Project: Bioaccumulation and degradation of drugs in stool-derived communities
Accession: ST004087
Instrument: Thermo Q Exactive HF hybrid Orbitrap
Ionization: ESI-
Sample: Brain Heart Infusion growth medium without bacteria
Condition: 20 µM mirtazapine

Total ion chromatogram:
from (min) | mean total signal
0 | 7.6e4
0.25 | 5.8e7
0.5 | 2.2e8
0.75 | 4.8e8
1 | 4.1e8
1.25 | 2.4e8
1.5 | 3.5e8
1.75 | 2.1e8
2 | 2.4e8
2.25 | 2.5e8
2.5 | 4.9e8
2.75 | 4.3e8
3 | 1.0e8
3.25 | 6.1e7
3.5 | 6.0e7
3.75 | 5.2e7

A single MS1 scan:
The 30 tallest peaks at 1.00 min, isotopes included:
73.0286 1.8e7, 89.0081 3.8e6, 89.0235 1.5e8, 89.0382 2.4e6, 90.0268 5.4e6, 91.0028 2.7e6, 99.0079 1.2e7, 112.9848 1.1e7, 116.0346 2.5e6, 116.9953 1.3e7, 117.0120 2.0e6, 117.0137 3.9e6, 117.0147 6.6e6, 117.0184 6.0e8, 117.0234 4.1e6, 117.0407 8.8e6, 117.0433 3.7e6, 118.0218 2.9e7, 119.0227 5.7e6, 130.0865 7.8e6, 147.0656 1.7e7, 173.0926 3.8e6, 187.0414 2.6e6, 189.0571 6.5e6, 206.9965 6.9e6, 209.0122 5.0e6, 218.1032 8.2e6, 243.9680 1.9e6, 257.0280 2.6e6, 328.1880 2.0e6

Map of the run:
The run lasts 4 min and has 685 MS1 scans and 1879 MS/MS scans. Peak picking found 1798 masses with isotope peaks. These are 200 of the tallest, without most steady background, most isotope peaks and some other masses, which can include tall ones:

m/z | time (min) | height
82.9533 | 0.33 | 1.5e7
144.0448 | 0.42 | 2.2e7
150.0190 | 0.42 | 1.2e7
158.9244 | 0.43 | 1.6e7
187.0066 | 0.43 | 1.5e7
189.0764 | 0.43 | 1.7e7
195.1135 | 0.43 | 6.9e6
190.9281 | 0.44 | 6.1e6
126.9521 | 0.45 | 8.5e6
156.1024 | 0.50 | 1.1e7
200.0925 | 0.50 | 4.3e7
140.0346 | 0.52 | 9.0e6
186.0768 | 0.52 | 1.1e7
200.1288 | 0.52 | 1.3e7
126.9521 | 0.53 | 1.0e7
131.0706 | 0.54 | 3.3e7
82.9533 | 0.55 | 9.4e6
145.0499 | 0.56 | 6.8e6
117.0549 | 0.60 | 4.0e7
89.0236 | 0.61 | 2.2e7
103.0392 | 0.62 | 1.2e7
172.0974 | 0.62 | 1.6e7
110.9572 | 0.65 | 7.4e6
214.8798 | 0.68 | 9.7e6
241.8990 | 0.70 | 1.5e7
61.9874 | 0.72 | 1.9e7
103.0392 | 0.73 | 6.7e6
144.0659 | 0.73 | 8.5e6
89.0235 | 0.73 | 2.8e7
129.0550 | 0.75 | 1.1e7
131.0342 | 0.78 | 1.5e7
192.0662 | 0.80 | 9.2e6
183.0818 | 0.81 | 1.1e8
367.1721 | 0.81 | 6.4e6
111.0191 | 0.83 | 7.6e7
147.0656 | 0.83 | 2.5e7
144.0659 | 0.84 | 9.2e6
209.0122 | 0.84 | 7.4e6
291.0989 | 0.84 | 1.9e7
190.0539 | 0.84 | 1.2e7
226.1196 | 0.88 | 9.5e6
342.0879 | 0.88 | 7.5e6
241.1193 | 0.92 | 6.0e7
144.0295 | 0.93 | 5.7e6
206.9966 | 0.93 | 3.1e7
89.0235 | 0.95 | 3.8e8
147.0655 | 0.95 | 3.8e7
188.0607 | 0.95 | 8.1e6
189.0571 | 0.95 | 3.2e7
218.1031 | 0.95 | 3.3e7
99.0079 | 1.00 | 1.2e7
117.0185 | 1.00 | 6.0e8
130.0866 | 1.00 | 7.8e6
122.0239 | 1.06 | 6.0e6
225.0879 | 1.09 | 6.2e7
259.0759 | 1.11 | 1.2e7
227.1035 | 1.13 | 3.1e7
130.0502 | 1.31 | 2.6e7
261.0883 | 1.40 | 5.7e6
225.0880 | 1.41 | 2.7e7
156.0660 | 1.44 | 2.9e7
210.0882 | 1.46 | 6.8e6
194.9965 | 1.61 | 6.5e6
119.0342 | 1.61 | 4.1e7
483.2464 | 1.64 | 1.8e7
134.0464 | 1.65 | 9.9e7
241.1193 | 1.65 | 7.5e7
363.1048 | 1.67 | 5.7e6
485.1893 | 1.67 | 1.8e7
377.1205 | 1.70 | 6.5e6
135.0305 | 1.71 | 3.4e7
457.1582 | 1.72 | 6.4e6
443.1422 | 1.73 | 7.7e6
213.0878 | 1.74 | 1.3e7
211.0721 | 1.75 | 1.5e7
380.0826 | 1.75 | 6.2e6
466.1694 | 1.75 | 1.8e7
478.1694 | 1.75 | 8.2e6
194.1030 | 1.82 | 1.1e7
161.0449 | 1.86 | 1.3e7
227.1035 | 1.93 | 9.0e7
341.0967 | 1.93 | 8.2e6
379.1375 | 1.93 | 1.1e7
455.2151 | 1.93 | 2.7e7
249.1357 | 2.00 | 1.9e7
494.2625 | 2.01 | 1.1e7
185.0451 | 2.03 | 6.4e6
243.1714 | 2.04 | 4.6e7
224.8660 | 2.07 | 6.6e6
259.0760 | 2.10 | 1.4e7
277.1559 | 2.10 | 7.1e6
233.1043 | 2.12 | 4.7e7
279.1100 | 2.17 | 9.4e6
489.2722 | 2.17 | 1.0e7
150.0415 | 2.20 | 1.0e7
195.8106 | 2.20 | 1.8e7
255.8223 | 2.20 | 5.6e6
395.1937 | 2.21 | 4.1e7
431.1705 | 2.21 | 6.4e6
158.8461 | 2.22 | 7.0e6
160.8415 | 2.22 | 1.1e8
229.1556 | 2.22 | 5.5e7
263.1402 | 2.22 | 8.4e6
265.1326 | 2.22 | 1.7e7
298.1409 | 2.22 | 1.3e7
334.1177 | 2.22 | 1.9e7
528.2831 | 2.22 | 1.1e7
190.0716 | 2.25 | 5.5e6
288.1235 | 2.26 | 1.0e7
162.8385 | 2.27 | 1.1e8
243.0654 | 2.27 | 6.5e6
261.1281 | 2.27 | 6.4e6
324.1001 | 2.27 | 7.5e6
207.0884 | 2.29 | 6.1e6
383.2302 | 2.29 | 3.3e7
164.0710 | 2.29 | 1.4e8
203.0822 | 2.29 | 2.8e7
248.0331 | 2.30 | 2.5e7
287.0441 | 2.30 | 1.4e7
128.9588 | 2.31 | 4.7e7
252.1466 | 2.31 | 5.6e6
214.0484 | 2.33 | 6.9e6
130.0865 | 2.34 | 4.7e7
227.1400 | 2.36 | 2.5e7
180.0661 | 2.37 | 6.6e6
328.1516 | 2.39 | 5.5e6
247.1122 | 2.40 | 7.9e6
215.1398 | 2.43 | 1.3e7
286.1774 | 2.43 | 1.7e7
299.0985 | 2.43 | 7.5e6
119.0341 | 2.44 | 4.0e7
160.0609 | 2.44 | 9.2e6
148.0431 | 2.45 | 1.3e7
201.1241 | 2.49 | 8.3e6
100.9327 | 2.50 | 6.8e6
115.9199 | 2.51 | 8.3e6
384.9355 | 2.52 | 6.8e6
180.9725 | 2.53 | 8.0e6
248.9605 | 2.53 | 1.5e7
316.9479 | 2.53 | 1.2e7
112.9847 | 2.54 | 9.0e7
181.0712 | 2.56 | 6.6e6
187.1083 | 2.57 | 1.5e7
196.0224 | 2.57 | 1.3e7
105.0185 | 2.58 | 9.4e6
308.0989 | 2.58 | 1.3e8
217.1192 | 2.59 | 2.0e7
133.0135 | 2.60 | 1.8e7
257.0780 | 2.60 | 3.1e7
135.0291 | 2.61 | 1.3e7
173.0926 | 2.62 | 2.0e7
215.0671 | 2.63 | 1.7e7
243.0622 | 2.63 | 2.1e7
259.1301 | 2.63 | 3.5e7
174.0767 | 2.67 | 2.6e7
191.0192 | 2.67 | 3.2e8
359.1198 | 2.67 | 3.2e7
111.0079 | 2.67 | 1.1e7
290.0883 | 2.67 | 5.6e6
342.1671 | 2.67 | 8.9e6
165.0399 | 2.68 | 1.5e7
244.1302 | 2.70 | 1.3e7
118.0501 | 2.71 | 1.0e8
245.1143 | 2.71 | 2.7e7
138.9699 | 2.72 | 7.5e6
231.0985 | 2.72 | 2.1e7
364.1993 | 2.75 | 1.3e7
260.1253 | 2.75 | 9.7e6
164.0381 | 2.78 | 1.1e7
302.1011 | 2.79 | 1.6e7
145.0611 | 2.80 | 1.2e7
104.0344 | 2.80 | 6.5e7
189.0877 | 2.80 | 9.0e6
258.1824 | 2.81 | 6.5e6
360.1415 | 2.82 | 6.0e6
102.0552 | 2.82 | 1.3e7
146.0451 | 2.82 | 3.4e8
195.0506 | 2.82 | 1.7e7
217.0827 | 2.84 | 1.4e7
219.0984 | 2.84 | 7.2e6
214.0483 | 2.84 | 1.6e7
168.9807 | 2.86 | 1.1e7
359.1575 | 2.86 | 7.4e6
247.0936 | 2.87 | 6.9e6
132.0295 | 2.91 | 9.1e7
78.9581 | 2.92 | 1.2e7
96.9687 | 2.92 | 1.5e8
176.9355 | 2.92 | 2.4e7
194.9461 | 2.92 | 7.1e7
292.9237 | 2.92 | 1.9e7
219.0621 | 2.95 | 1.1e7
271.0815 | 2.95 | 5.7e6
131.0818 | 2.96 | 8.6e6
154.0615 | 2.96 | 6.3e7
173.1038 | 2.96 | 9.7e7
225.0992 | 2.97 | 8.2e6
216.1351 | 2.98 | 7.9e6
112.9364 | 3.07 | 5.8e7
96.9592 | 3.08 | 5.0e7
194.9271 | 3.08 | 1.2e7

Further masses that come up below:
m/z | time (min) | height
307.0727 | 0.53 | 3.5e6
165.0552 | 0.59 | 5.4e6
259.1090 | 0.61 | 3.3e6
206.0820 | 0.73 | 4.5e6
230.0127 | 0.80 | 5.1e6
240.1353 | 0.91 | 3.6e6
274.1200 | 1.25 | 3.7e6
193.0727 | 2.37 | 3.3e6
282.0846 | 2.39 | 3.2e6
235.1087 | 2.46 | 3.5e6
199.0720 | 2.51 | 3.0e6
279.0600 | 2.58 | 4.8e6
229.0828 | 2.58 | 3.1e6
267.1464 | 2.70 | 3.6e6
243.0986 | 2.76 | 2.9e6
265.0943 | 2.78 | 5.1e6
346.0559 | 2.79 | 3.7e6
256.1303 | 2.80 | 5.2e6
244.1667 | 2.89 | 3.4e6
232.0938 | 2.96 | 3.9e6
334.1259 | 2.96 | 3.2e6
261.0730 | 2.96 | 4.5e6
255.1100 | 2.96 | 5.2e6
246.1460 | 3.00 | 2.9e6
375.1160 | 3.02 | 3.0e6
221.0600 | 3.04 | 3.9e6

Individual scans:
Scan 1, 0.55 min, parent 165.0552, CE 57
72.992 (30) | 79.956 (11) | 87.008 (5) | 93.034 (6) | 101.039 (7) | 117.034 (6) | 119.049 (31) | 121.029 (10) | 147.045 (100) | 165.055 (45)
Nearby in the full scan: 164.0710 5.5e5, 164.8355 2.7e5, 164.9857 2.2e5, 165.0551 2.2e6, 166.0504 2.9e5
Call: C9H10O3, seen as [M-H]-. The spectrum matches 3-phenyllactic acid, O=C(O)C(O)Cc1ccccc1 (MSI level 2).

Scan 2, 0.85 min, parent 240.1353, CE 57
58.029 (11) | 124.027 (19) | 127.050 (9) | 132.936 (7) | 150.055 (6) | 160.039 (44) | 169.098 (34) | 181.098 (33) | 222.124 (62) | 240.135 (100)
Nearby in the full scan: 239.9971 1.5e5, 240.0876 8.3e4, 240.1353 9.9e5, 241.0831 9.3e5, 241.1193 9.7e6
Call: Tentatively CC(C)CC1NC(=O)C(CCC(N)=O)NC1=O or a related isomer (C11H19N3O3, [M-H]-). Class: Carboxylic acids and derivatives.

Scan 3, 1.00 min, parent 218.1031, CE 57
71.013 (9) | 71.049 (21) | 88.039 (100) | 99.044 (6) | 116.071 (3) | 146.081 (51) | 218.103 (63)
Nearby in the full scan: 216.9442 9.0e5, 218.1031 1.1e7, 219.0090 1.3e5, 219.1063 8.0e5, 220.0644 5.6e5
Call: Neutral formula C9H17NO5 ([M-H]-); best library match pantothenic acid, SMILES CC(C)(CO)C(O)C(=O)NCCC(=O)O.

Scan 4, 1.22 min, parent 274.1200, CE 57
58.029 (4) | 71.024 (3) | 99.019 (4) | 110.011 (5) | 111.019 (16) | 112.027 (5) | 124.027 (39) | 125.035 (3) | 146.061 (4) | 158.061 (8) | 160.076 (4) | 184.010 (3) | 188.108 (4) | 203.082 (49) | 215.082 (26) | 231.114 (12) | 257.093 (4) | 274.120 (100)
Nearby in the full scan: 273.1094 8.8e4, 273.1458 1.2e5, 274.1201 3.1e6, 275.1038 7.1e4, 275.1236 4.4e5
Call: Likely Cyclo(S-Phe-S-Gln), NC(=O)CCC1NC(=O)C(Cc2ccccc2)NC1=O or a close isomer (C14H17N3O3, [M-H]-).

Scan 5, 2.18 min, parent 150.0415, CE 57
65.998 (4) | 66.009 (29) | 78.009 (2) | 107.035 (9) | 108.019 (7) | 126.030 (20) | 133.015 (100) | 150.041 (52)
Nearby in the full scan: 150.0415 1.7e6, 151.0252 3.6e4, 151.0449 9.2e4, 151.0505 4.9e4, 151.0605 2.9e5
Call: [M-H]-, C5H5N5O, n1c(N)[nH]c(=O)c2[nH]cnc12, guanine [level 2]

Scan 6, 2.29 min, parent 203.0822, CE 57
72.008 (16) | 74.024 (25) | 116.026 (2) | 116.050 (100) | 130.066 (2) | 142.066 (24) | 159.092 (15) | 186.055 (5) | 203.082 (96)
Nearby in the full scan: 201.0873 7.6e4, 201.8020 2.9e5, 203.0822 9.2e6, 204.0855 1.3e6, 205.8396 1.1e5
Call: [M-H]- of Tryptophan (C11H12N2O2); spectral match. NC(Cc1c[nH]c2ccccc12)C(=O)O

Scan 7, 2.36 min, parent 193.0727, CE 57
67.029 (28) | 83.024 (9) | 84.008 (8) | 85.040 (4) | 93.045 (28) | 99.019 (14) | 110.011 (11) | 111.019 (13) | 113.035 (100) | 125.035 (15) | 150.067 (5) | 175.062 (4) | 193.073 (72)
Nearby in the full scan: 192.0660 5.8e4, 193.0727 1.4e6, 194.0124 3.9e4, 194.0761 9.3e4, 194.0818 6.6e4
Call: Tentatively Cyclo(-Gly-His), O=C1CNC(=O)C(Cc2cnc[nH]2)N1 or a related isomer (C8H10N4O2, [M-H]-).

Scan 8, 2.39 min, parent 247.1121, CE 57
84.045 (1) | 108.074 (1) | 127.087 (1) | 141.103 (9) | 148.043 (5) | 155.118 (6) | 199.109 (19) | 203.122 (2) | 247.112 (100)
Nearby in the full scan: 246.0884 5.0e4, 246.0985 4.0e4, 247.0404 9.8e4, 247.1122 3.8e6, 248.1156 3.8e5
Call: Likely CSCCC(NC(=O)C(N)C(C)C)C(=O)O or a close isomer (C10H20N2O3S, [M-H]-).

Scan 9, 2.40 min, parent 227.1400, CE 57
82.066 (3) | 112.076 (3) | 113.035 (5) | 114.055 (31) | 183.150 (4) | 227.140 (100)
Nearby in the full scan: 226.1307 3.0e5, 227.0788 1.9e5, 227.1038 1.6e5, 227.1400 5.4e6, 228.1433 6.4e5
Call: Likely Leucylproline, CC(C)CC(N)C(=O)N1CCCC1C(=O)O or a close isomer (C11H20N2O3, [M-H]-). Class: Carboxylic acids and derivatives.

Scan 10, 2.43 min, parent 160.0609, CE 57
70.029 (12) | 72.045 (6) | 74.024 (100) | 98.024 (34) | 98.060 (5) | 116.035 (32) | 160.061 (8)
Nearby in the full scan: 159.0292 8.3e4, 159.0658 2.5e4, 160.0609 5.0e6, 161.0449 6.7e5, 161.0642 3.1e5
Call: [M-H]- of C6H11NO4; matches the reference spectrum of CC(=O)NC(C(=O)O)C(C)O.

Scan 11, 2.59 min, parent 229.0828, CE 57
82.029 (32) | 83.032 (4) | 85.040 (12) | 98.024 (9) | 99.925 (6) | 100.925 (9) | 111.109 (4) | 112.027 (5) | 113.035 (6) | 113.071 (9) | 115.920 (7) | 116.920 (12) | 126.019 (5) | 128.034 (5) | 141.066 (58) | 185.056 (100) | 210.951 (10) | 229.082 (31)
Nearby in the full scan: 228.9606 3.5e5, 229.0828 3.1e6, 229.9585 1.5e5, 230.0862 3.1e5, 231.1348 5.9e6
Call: Likely CC(O)C(NC(=O)C1CCC(=O)N1)C(=O)O or a close isomer (C9H14N2O5, [M-H]-).

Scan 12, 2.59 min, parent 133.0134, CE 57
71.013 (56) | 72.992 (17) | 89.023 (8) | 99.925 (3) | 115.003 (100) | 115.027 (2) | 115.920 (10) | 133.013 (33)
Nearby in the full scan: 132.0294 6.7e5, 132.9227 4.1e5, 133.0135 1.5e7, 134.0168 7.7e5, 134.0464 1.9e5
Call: C4H6O5, seen as [M-H]-. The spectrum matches Malic acid, O=C(O)C(O)CC(=O)O (MSI level 2).

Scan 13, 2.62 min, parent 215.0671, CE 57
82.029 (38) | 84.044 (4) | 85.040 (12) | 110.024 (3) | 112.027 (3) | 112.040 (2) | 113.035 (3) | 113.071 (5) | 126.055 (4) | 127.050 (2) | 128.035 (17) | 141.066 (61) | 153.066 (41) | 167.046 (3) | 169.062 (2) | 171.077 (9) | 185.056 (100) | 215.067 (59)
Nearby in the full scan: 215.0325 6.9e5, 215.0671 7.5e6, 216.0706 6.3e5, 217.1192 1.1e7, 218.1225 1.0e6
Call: Likely O=C1CCC(C(=O)NC(CO)C(=O)O)N1 or a close isomer (C8H12N2O5, [M-H]-).

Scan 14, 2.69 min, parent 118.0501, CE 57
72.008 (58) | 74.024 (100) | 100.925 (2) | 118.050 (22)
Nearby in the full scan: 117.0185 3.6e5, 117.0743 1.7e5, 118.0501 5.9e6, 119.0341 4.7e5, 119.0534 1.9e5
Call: Best structure, with high confidence: threonine, CC(O)C(N)C(=O)O (C4H9NO3, [M-H]-). Class: Carboxylic acids and derivatives.
Structure candidates for C4H9NO3 [M-H]-, most likely first:
- 93% threonine, CC(O)C(N)C(=O)O
- 7% something else

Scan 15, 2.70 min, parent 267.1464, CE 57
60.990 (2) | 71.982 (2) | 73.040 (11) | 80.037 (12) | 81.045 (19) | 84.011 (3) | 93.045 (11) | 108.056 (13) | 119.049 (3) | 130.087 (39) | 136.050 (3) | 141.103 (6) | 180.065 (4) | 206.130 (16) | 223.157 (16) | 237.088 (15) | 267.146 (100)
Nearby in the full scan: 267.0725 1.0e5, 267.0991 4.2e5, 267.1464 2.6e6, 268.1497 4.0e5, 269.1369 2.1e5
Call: Tentatively Histidinyl-Leucine, CC(C)CC(NC(=O)C(N)Cc1c[nH]cn1)C(=O)O or a related isomer (C12H20N4O3, [M-H]-).
Structure candidates for C12H20N4O3 [M-H]-, most likely first:
- 26% Histidinyl-Leucine, CC(C)CC(NC(=O)C(N)Cc1c[nH]cn1)C(=O)O
- 16% Histidinyl-Isoleucine, CCC(C)C(NC(=O)C(N)Cc1c[nH]cn1)C(=O)O
- 58% something else

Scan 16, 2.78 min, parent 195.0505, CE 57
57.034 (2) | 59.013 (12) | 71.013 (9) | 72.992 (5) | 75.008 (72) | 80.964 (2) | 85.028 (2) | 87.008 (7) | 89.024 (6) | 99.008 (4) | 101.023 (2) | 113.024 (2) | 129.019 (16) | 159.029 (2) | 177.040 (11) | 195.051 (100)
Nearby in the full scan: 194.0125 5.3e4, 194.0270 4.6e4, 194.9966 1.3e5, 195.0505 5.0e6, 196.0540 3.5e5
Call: Tentative: Gluconic acid (C6H12O7, [M-H]-), O=C(O)C(O)C(O)C(O)C(O)CO, or a close isomer.

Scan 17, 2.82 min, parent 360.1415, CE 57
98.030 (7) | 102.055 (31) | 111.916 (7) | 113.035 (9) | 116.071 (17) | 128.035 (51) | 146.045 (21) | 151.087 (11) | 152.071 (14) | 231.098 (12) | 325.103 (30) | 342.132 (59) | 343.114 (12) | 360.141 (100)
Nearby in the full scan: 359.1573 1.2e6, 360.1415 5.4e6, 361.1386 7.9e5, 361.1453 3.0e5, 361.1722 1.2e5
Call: Tentatively Asp-Val-Glu, CC(C)C(NC(=O)C(N)CC(=O)O)C(=O)NC(CCC(=O)O)C(=O)O or a related isomer (C14H23N3O8, [M-H]-). Class: Polypeptides.

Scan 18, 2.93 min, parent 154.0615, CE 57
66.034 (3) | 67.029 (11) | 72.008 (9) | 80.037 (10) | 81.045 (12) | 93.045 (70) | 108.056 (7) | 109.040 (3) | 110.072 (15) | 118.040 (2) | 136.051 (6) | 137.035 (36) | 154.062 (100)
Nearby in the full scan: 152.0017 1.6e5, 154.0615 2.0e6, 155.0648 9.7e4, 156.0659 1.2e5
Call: Level 2: histidine | C6H9N3O2 | [M-H]- | NC(Cc1cnc[nH]1)C(=O)O

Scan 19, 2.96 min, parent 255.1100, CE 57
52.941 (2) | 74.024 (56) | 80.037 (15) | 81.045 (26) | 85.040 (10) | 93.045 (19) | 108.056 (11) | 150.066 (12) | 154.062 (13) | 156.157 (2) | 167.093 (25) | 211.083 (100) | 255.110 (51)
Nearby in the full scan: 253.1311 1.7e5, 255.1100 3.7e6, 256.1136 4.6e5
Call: Likely Histidylthreonine, CC(O)C(NC(=O)C(N)Cc1c[nH]cn1)C(=O)O or a close isomer (C10H16N4O4, [M-H]-).

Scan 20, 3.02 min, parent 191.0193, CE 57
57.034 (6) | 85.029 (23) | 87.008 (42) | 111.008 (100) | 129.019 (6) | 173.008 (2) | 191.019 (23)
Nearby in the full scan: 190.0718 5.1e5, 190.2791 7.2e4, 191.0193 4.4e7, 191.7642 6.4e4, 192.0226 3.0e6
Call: Level 2: Citric acid | C6H8O7 | [M-H]- | C(=O)(O)C(O)(CC(=O)O)CC(=O)O

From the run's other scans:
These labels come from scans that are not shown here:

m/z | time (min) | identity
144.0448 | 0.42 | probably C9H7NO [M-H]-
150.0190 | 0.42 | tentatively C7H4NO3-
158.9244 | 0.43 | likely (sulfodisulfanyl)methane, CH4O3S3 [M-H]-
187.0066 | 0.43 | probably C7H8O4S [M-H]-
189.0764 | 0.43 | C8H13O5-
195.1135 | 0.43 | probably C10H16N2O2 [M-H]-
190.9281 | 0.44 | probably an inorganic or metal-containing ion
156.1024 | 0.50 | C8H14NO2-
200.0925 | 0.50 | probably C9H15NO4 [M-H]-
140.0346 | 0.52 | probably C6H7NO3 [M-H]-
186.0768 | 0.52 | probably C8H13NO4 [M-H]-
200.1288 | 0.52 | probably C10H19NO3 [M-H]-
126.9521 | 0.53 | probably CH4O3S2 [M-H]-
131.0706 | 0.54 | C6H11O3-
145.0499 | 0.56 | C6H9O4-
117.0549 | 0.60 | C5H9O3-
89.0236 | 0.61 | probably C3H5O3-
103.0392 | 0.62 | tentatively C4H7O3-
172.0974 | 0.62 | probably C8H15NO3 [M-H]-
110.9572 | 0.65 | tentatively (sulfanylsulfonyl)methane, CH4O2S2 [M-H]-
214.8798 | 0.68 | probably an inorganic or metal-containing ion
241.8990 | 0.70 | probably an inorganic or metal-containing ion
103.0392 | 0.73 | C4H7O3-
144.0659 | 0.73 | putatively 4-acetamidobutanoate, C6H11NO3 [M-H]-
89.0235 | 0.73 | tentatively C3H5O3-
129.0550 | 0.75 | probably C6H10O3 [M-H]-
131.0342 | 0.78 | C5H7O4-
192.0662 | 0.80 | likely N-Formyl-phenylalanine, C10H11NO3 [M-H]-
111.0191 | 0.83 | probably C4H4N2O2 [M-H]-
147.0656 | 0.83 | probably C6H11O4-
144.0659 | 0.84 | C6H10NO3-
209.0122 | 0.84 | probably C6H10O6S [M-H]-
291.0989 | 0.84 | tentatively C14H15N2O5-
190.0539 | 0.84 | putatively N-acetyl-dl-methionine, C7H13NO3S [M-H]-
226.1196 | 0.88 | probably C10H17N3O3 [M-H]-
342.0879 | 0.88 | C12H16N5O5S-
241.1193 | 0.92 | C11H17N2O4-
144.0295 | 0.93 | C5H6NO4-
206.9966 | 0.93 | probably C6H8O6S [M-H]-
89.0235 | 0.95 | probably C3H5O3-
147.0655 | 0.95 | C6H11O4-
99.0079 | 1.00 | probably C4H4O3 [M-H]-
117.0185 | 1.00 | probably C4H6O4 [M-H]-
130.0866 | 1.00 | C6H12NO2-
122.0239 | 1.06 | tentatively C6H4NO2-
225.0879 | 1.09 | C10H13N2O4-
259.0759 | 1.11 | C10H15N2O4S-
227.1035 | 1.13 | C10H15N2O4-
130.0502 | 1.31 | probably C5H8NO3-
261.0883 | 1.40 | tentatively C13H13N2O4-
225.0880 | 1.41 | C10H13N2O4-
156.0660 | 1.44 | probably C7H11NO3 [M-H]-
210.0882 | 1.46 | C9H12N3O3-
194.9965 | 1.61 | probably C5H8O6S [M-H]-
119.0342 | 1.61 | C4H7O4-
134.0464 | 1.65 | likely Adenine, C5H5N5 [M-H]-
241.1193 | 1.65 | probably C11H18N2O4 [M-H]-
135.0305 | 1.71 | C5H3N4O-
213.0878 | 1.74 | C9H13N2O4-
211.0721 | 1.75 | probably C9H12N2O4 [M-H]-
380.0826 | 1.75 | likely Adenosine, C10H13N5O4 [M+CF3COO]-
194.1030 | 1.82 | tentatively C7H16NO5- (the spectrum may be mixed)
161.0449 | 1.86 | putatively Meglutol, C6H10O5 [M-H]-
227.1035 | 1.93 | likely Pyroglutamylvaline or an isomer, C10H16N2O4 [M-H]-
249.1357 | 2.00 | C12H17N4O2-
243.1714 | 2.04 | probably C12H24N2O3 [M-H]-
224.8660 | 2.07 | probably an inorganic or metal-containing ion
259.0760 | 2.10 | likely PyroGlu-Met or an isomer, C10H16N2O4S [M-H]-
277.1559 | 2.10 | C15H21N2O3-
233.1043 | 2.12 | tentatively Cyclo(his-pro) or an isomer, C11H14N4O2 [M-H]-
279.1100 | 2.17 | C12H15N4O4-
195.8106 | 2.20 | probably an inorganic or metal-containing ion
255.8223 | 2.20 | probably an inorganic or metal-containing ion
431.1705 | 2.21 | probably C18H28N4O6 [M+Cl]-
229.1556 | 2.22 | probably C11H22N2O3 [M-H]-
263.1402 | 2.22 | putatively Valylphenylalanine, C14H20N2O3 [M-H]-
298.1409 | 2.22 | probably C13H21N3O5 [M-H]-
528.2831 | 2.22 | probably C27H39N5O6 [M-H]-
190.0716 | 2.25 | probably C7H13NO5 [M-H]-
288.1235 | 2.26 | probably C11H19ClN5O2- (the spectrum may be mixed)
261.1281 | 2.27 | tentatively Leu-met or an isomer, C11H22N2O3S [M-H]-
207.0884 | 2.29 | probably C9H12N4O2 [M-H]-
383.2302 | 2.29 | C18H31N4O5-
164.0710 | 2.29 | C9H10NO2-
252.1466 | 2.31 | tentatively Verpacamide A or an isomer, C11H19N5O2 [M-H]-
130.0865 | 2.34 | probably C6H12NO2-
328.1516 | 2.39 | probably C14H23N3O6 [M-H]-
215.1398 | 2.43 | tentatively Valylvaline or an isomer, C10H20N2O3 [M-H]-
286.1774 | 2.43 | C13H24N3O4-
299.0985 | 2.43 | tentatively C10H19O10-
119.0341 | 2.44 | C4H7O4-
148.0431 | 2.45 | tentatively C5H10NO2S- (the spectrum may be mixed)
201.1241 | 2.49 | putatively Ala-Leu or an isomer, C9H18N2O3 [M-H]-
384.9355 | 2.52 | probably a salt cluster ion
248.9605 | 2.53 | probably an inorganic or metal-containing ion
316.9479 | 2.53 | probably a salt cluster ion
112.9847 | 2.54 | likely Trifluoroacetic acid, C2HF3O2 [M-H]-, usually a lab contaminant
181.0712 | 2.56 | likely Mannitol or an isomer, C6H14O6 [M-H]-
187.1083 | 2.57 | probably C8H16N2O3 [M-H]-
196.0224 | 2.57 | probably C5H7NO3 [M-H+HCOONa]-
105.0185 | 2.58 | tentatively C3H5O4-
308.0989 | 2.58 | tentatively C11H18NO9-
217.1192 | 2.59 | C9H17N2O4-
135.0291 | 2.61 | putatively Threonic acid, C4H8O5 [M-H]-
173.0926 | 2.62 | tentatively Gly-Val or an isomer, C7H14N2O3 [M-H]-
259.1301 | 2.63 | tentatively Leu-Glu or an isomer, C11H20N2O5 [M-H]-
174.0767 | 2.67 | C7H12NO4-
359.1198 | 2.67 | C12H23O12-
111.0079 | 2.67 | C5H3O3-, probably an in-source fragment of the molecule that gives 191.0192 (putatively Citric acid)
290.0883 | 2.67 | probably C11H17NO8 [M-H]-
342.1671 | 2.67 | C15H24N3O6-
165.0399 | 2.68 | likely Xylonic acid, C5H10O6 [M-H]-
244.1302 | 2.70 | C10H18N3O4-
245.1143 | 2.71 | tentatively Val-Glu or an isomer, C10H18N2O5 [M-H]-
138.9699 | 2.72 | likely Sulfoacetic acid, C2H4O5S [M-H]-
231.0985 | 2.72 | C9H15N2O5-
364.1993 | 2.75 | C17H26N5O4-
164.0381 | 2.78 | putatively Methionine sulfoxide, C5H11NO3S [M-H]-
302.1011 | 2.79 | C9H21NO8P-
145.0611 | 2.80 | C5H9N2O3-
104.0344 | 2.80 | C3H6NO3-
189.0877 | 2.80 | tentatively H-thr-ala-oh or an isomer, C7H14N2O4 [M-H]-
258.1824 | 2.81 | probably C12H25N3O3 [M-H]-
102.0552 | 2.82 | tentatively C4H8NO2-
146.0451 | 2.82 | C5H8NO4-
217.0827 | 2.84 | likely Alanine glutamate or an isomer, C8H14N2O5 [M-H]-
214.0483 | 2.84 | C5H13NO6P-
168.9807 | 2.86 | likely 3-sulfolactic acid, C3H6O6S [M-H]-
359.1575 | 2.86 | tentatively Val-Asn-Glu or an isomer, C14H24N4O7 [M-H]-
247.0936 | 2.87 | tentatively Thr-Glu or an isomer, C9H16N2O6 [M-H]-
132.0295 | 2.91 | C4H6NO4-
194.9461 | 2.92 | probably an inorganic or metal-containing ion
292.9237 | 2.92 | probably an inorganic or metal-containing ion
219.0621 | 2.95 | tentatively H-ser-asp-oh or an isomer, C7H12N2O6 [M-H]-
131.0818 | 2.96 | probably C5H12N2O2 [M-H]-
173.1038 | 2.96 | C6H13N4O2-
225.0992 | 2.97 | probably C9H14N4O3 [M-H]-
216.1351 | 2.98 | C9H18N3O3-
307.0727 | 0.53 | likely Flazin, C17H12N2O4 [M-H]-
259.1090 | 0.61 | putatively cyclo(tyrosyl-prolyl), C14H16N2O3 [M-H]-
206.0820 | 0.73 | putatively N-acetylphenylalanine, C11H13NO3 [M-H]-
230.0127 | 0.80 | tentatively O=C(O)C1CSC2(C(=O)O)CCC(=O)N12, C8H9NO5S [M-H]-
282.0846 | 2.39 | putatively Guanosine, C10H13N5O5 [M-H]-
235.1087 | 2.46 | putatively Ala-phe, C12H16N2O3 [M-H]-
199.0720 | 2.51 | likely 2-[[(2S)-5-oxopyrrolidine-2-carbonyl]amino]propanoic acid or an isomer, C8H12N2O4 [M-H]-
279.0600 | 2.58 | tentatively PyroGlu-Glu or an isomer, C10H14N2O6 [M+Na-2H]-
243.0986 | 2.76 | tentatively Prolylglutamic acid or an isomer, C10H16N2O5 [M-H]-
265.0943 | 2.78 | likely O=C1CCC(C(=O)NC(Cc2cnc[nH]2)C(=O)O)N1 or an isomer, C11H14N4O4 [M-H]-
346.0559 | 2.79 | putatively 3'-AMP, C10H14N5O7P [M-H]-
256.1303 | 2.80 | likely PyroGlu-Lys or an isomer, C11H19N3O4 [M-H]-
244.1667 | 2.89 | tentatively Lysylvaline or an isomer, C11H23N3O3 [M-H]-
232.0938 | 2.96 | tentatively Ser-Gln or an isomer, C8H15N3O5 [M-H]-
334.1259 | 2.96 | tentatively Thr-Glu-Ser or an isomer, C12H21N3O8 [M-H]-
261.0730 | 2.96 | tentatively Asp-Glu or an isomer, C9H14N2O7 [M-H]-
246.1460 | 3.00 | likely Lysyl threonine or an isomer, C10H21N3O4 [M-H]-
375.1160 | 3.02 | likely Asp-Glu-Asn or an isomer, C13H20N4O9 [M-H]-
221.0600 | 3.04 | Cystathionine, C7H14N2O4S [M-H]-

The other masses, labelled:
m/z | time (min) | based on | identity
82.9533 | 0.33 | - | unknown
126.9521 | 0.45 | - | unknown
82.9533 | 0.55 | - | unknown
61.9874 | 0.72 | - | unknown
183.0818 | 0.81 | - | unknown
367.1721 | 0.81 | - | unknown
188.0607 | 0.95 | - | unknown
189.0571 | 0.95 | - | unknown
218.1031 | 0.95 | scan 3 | putatively pantothenic acid, C9H17NO5 [M-H]-
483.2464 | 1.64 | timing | probably [2M-H]- of the molecule that gives 241.1193 (C11H18N2O4)
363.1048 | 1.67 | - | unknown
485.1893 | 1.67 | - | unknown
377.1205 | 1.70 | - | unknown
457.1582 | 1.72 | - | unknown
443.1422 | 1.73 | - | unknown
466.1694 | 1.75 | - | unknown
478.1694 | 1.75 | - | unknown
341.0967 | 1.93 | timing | probably [M+CF3COO]- of the molecule that gives 227.1035 (likely Pyroglutamylvaline or an isomer)
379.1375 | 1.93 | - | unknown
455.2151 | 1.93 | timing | probably [2M-H]- of the molecule that gives 227.1035 (likely Pyroglutamylvaline or an isomer)
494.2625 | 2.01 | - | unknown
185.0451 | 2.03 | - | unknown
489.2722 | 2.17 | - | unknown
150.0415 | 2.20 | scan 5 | putatively guanine, C5H5N5O [M-H]-
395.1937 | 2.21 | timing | probably [M-H]- of the molecule that gives 431.1705 (C18H28N4O6)
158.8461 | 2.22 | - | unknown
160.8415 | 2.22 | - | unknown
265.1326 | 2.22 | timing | probably [M+Cl]- of the molecule that gives 229.1556 (C11H22N2O3)
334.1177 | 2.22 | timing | probably [M+Cl]- of the molecule that gives 298.1409 (C13H21N3O5)
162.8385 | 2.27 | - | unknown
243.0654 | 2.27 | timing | probably [M+Cl]- of the molecule that gives 207.0884 (C9H12N4O2)
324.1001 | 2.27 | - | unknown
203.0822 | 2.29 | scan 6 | putatively Tryptophan, C11H12N2O2 [M-H]-
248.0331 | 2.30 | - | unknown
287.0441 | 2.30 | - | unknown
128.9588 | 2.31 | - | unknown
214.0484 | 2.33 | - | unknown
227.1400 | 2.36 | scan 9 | likely Leucylproline or an isomer, C11H20N2O3 [M-H]-
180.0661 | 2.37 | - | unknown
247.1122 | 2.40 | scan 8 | likely CSCCC(NC(=O)C(N)C(C)C)C(=O)O or an isomer, C10H20N2O3S [M-H]-
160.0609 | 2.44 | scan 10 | putatively CC(=O)NC(C(=O)O)C(C)O, C6H11NO4 [M-H]-
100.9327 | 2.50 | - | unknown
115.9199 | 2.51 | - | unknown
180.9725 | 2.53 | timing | probably [M-H+HCOONa]- of the molecule that gives 112.9847 (likely Trifluoroacetic acid), usually a lab contaminant
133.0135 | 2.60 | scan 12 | putatively Malic acid, C4H6O5 [M-H]-
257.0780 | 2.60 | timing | probably [M-H]- of the molecule that gives 279.0600 (tentatively PyroGlu-Glu or an isomer)
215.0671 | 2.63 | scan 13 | likely O=C1CCC(C(=O)NC(CO)C(=O)O)N1 or an isomer, C8H12N2O5 [M-H]-
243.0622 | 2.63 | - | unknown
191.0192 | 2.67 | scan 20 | putatively Citric acid, C6H8O7 [M-H]-
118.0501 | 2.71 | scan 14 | threonine, C4H9NO3 [M-H]-
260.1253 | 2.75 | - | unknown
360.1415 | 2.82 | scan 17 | tentatively Asp-Val-Glu or an isomer, C14H23N3O8 [M-H]-
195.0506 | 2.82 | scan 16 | tentatively Gluconic acid or an isomer, C6H12O7 [M-H]-
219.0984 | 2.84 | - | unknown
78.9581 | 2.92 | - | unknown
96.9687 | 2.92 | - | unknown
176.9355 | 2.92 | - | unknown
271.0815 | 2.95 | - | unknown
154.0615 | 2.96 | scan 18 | putatively histidine, C6H9N3O2 [M-H]-
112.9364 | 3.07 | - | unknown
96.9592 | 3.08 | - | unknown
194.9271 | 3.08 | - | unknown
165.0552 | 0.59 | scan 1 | putatively 3-phenyllactic acid, C9H10O3 [M-H]-
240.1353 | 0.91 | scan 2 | tentatively CC(C)CC1NC(=O)C(CCC(N)=O)NC1=O or an isomer, C11H19N3O3 [M-H]-
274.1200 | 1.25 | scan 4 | likely Cyclo(S-Phe-S-Gln) or an isomer, C14H17N3O3 [M-H]-
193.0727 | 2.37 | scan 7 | tentatively Cyclo(-Gly-His) or an isomer, C8H10N4O2 [M-H]-
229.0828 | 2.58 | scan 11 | likely CC(O)C(NC(=O)C1CCC(=O)N1)C(=O)O or an isomer, C9H14N2O5 [M-H]-
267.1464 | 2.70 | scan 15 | tentatively Histidinyl-Leucine or an isomer, C12H20N4O3 [M-H]-
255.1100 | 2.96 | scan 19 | likely Histidylthreonine or an isomer, C10H16N4O4 [M-H]-

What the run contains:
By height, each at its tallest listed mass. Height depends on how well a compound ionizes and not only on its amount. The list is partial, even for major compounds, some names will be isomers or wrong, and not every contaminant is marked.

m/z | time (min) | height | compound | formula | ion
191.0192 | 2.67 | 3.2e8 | putatively Citric acid | C6H8O7 | [M-H]-
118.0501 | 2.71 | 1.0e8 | threonine | C4H9NO3 | [M-H]-
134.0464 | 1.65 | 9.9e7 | likely Adenine | C5H5N5 | [M-H]-
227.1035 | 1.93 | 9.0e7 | likely Pyroglutamylvaline or an isomer | C10H16N2O4 | [M-H]-
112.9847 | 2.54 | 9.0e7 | likely Trifluoroacetic acid, usually a lab contaminant | C2HF3O2 | [M-H]-
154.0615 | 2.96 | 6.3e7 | putatively histidine | C6H9N3O2 | [M-H]-
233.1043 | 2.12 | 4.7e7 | tentatively Cyclo(his-pro) or an isomer | C11H14N4O2 | [M-H]-
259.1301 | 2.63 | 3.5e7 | tentatively Leu-Glu or an isomer | C11H20N2O5 | [M-H]-
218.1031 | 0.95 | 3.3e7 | putatively pantothenic acid | C9H17NO5 | [M-H]-
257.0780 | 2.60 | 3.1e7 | tentatively PyroGlu-Glu or an isomer | C10H14N2O6 | probably [M-H]-
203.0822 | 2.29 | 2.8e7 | putatively Tryptophan | C11H12N2O2 | [M-H]-
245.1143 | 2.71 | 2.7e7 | tentatively Val-Glu or an isomer | C10H18N2O5 | [M-H]-
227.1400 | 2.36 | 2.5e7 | likely Leucylproline or an isomer | C11H20N2O3 | [M-H]-
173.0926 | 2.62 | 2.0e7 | tentatively Gly-Val or an isomer | C7H14N2O3 | [M-H]-
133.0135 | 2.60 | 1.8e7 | putatively Malic acid | C4H6O5 | [M-H]-
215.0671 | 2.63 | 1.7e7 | likely O=C1CCC(C(=O)NC(CO)C(=O)O)N1 or an isomer | C8H12N2O5 | [M-H]-
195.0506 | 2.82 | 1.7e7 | tentatively Gluconic acid or an isomer | C6H12O7 | [M-H]-
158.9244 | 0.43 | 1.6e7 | likely (sulfodisulfanyl)methane | CH4O3S3 | [M-H]-
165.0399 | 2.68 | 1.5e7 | likely Xylonic acid | C5H10O6 | [M-H]-
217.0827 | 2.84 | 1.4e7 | likely Alanine glutamate or an isomer | C8H14N2O5 | [M-H]-
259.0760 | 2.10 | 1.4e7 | likely PyroGlu-Met or an isomer | C10H16N2O4S | [M-H]-
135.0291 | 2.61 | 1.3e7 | putatively Threonic acid | C4H8O5 | [M-H]-
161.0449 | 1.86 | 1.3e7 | putatively Meglutol | C6H10O5 | [M-H]-
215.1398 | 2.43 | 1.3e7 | tentatively Valylvaline or an isomer | C10H20N2O3 | [M-H]-
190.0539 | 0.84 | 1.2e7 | putatively N-acetyl-dl-methionine | C7H13NO3S | [M-H]-
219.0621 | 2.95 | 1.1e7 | tentatively H-ser-asp-oh or an isomer | C7H12N2O6 | [M-H]-
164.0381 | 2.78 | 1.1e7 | putatively Methionine sulfoxide | C5H11NO3S | [M-H]-
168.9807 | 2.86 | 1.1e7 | likely 3-sulfolactic acid | C3H6O6S | [M-H]-
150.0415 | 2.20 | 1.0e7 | putatively guanine | C5H5N5O | [M-H]-
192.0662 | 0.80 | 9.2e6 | likely N-Formyl-phenylalanine | C10H11NO3 | [M-H]-
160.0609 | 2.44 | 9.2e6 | putatively CC(=O)NC(C(=O)O)C(C)O | C6H11NO4 | [M-H]-
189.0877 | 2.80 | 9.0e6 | tentatively H-thr-ala-oh or an isomer | C7H14N2O4 | [M-H]-
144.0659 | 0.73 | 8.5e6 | putatively 4-acetamidobutanoate | C6H11NO3 | [M-H]-
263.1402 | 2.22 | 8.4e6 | putatively Valylphenylalanine | C14H20N2O3 | [M-H]-
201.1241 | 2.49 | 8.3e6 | putatively Ala-Leu or an isomer | C9H18N2O3 | [M-H]-
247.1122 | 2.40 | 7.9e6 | likely CSCCC(NC(=O)C(N)C(C)C)C(=O)O or an isomer | C10H20N2O3S | [M-H]-
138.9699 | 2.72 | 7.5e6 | likely Sulfoacetic acid | C2H4O5S | [M-H]-
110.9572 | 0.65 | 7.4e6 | tentatively (sulfanylsulfonyl)methane | CH4O2S2 | [M-H]-
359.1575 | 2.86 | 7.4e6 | tentatively Val-Asn-Glu or an isomer | C14H24N4O7 | [M-H]-
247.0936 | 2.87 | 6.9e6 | tentatively Thr-Glu or an isomer | C9H16N2O6 | [M-H]-
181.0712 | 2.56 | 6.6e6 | likely Mannitol or an isomer | C6H14O6 | [M-H]-
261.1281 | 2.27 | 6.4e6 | tentatively Leu-met or an isomer | C11H22N2O3S | [M-H]-
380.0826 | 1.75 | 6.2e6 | likely Adenosine | C10H13N5O4 | [M+CF3COO]-
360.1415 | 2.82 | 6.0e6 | tentatively Asp-Val-Glu or an isomer | C14H23N3O8 | [M-H]-
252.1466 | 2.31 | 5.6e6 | tentatively Verpacamide A or an isomer | C11H19N5O2 | [M-H]-
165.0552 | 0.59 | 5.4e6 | putatively 3-phenyllactic acid | C9H10O3 | [M-H]-
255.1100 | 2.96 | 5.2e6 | likely Histidylthreonine or an isomer | C10H16N4O4 | [M-H]-
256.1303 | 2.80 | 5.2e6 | likely PyroGlu-Lys or an isomer | C11H19N3O4 | [M-H]-
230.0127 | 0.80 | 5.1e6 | tentatively O=C(O)C1CSC2(C(=O)O)CCC(=O)N12 | C8H9NO5S | [M-H]-
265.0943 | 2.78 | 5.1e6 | likely O=C1CCC(C(=O)NC(Cc2cnc[nH]2)C(=O)O)N1 or an isomer | C11H14N4O4 | [M-H]-
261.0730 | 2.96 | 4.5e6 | tentatively Asp-Glu or an isomer | C9H14N2O7 | [M-H]-
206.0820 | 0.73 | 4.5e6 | putatively N-acetylphenylalanine | C11H13NO3 | [M-H]-
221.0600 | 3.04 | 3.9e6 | Cystathionine | C7H14N2O4S | [M-H]-
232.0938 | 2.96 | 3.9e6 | tentatively Ser-Gln or an isomer | C8H15N3O5 | [M-H]-
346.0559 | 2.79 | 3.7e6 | putatively 3'-AMP | C10H14N5O7P | [M-H]-
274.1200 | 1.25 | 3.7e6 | likely Cyclo(S-Phe-S-Gln) or an isomer | C14H17N3O3 | [M-H]-
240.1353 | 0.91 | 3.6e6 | tentatively CC(C)CC1NC(=O)C(CCC(N)=O)NC1=O or an isomer | C11H19N3O3 | [M-H]-
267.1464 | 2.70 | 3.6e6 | tentatively Histidinyl-Leucine or an isomer | C12H20N4O3 | [M-H]-
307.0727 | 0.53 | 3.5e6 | likely Flazin | C17H12N2O4 | [M-H]-
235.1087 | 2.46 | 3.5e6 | putatively Ala-phe | C12H16N2O3 | [M-H]-
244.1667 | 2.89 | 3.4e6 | tentatively Lysylvaline or an isomer | C11H23N3O3 | [M-H]-
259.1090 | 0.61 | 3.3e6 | putatively cyclo(tyrosyl-prolyl) | C14H16N2O3 | [M-H]-
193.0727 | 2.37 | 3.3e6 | tentatively Cyclo(-Gly-His) or an isomer | C8H10N4O2 | [M-H]-
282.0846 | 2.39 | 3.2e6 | putatively Guanosine | C10H13N5O5 | [M-H]-
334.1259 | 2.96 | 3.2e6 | tentatively Thr-Glu-Ser or an isomer | C12H21N3O8 | [M-H]-
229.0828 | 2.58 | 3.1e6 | likely CC(O)C(NC(=O)C1CCC(=O)N1)C(=O)O or an isomer | C9H14N2O5 | [M-H]-
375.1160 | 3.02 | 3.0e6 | likely Asp-Glu-Asn or an isomer | C13H20N4O9 | [M-H]-
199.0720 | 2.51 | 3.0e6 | likely 2-[[(2S)-5-oxopyrrolidine-2-carbonyl]amino]propanoic acid or an isomer | C8H12N2O4 | [M-H]-
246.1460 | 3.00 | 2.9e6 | likely Lysyl threonine or an isomer | C10H21N3O4 | [M-H]-
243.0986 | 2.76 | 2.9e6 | tentatively Prolylglutamic acid or an isomer | C10H16N2O5 | [M-H]-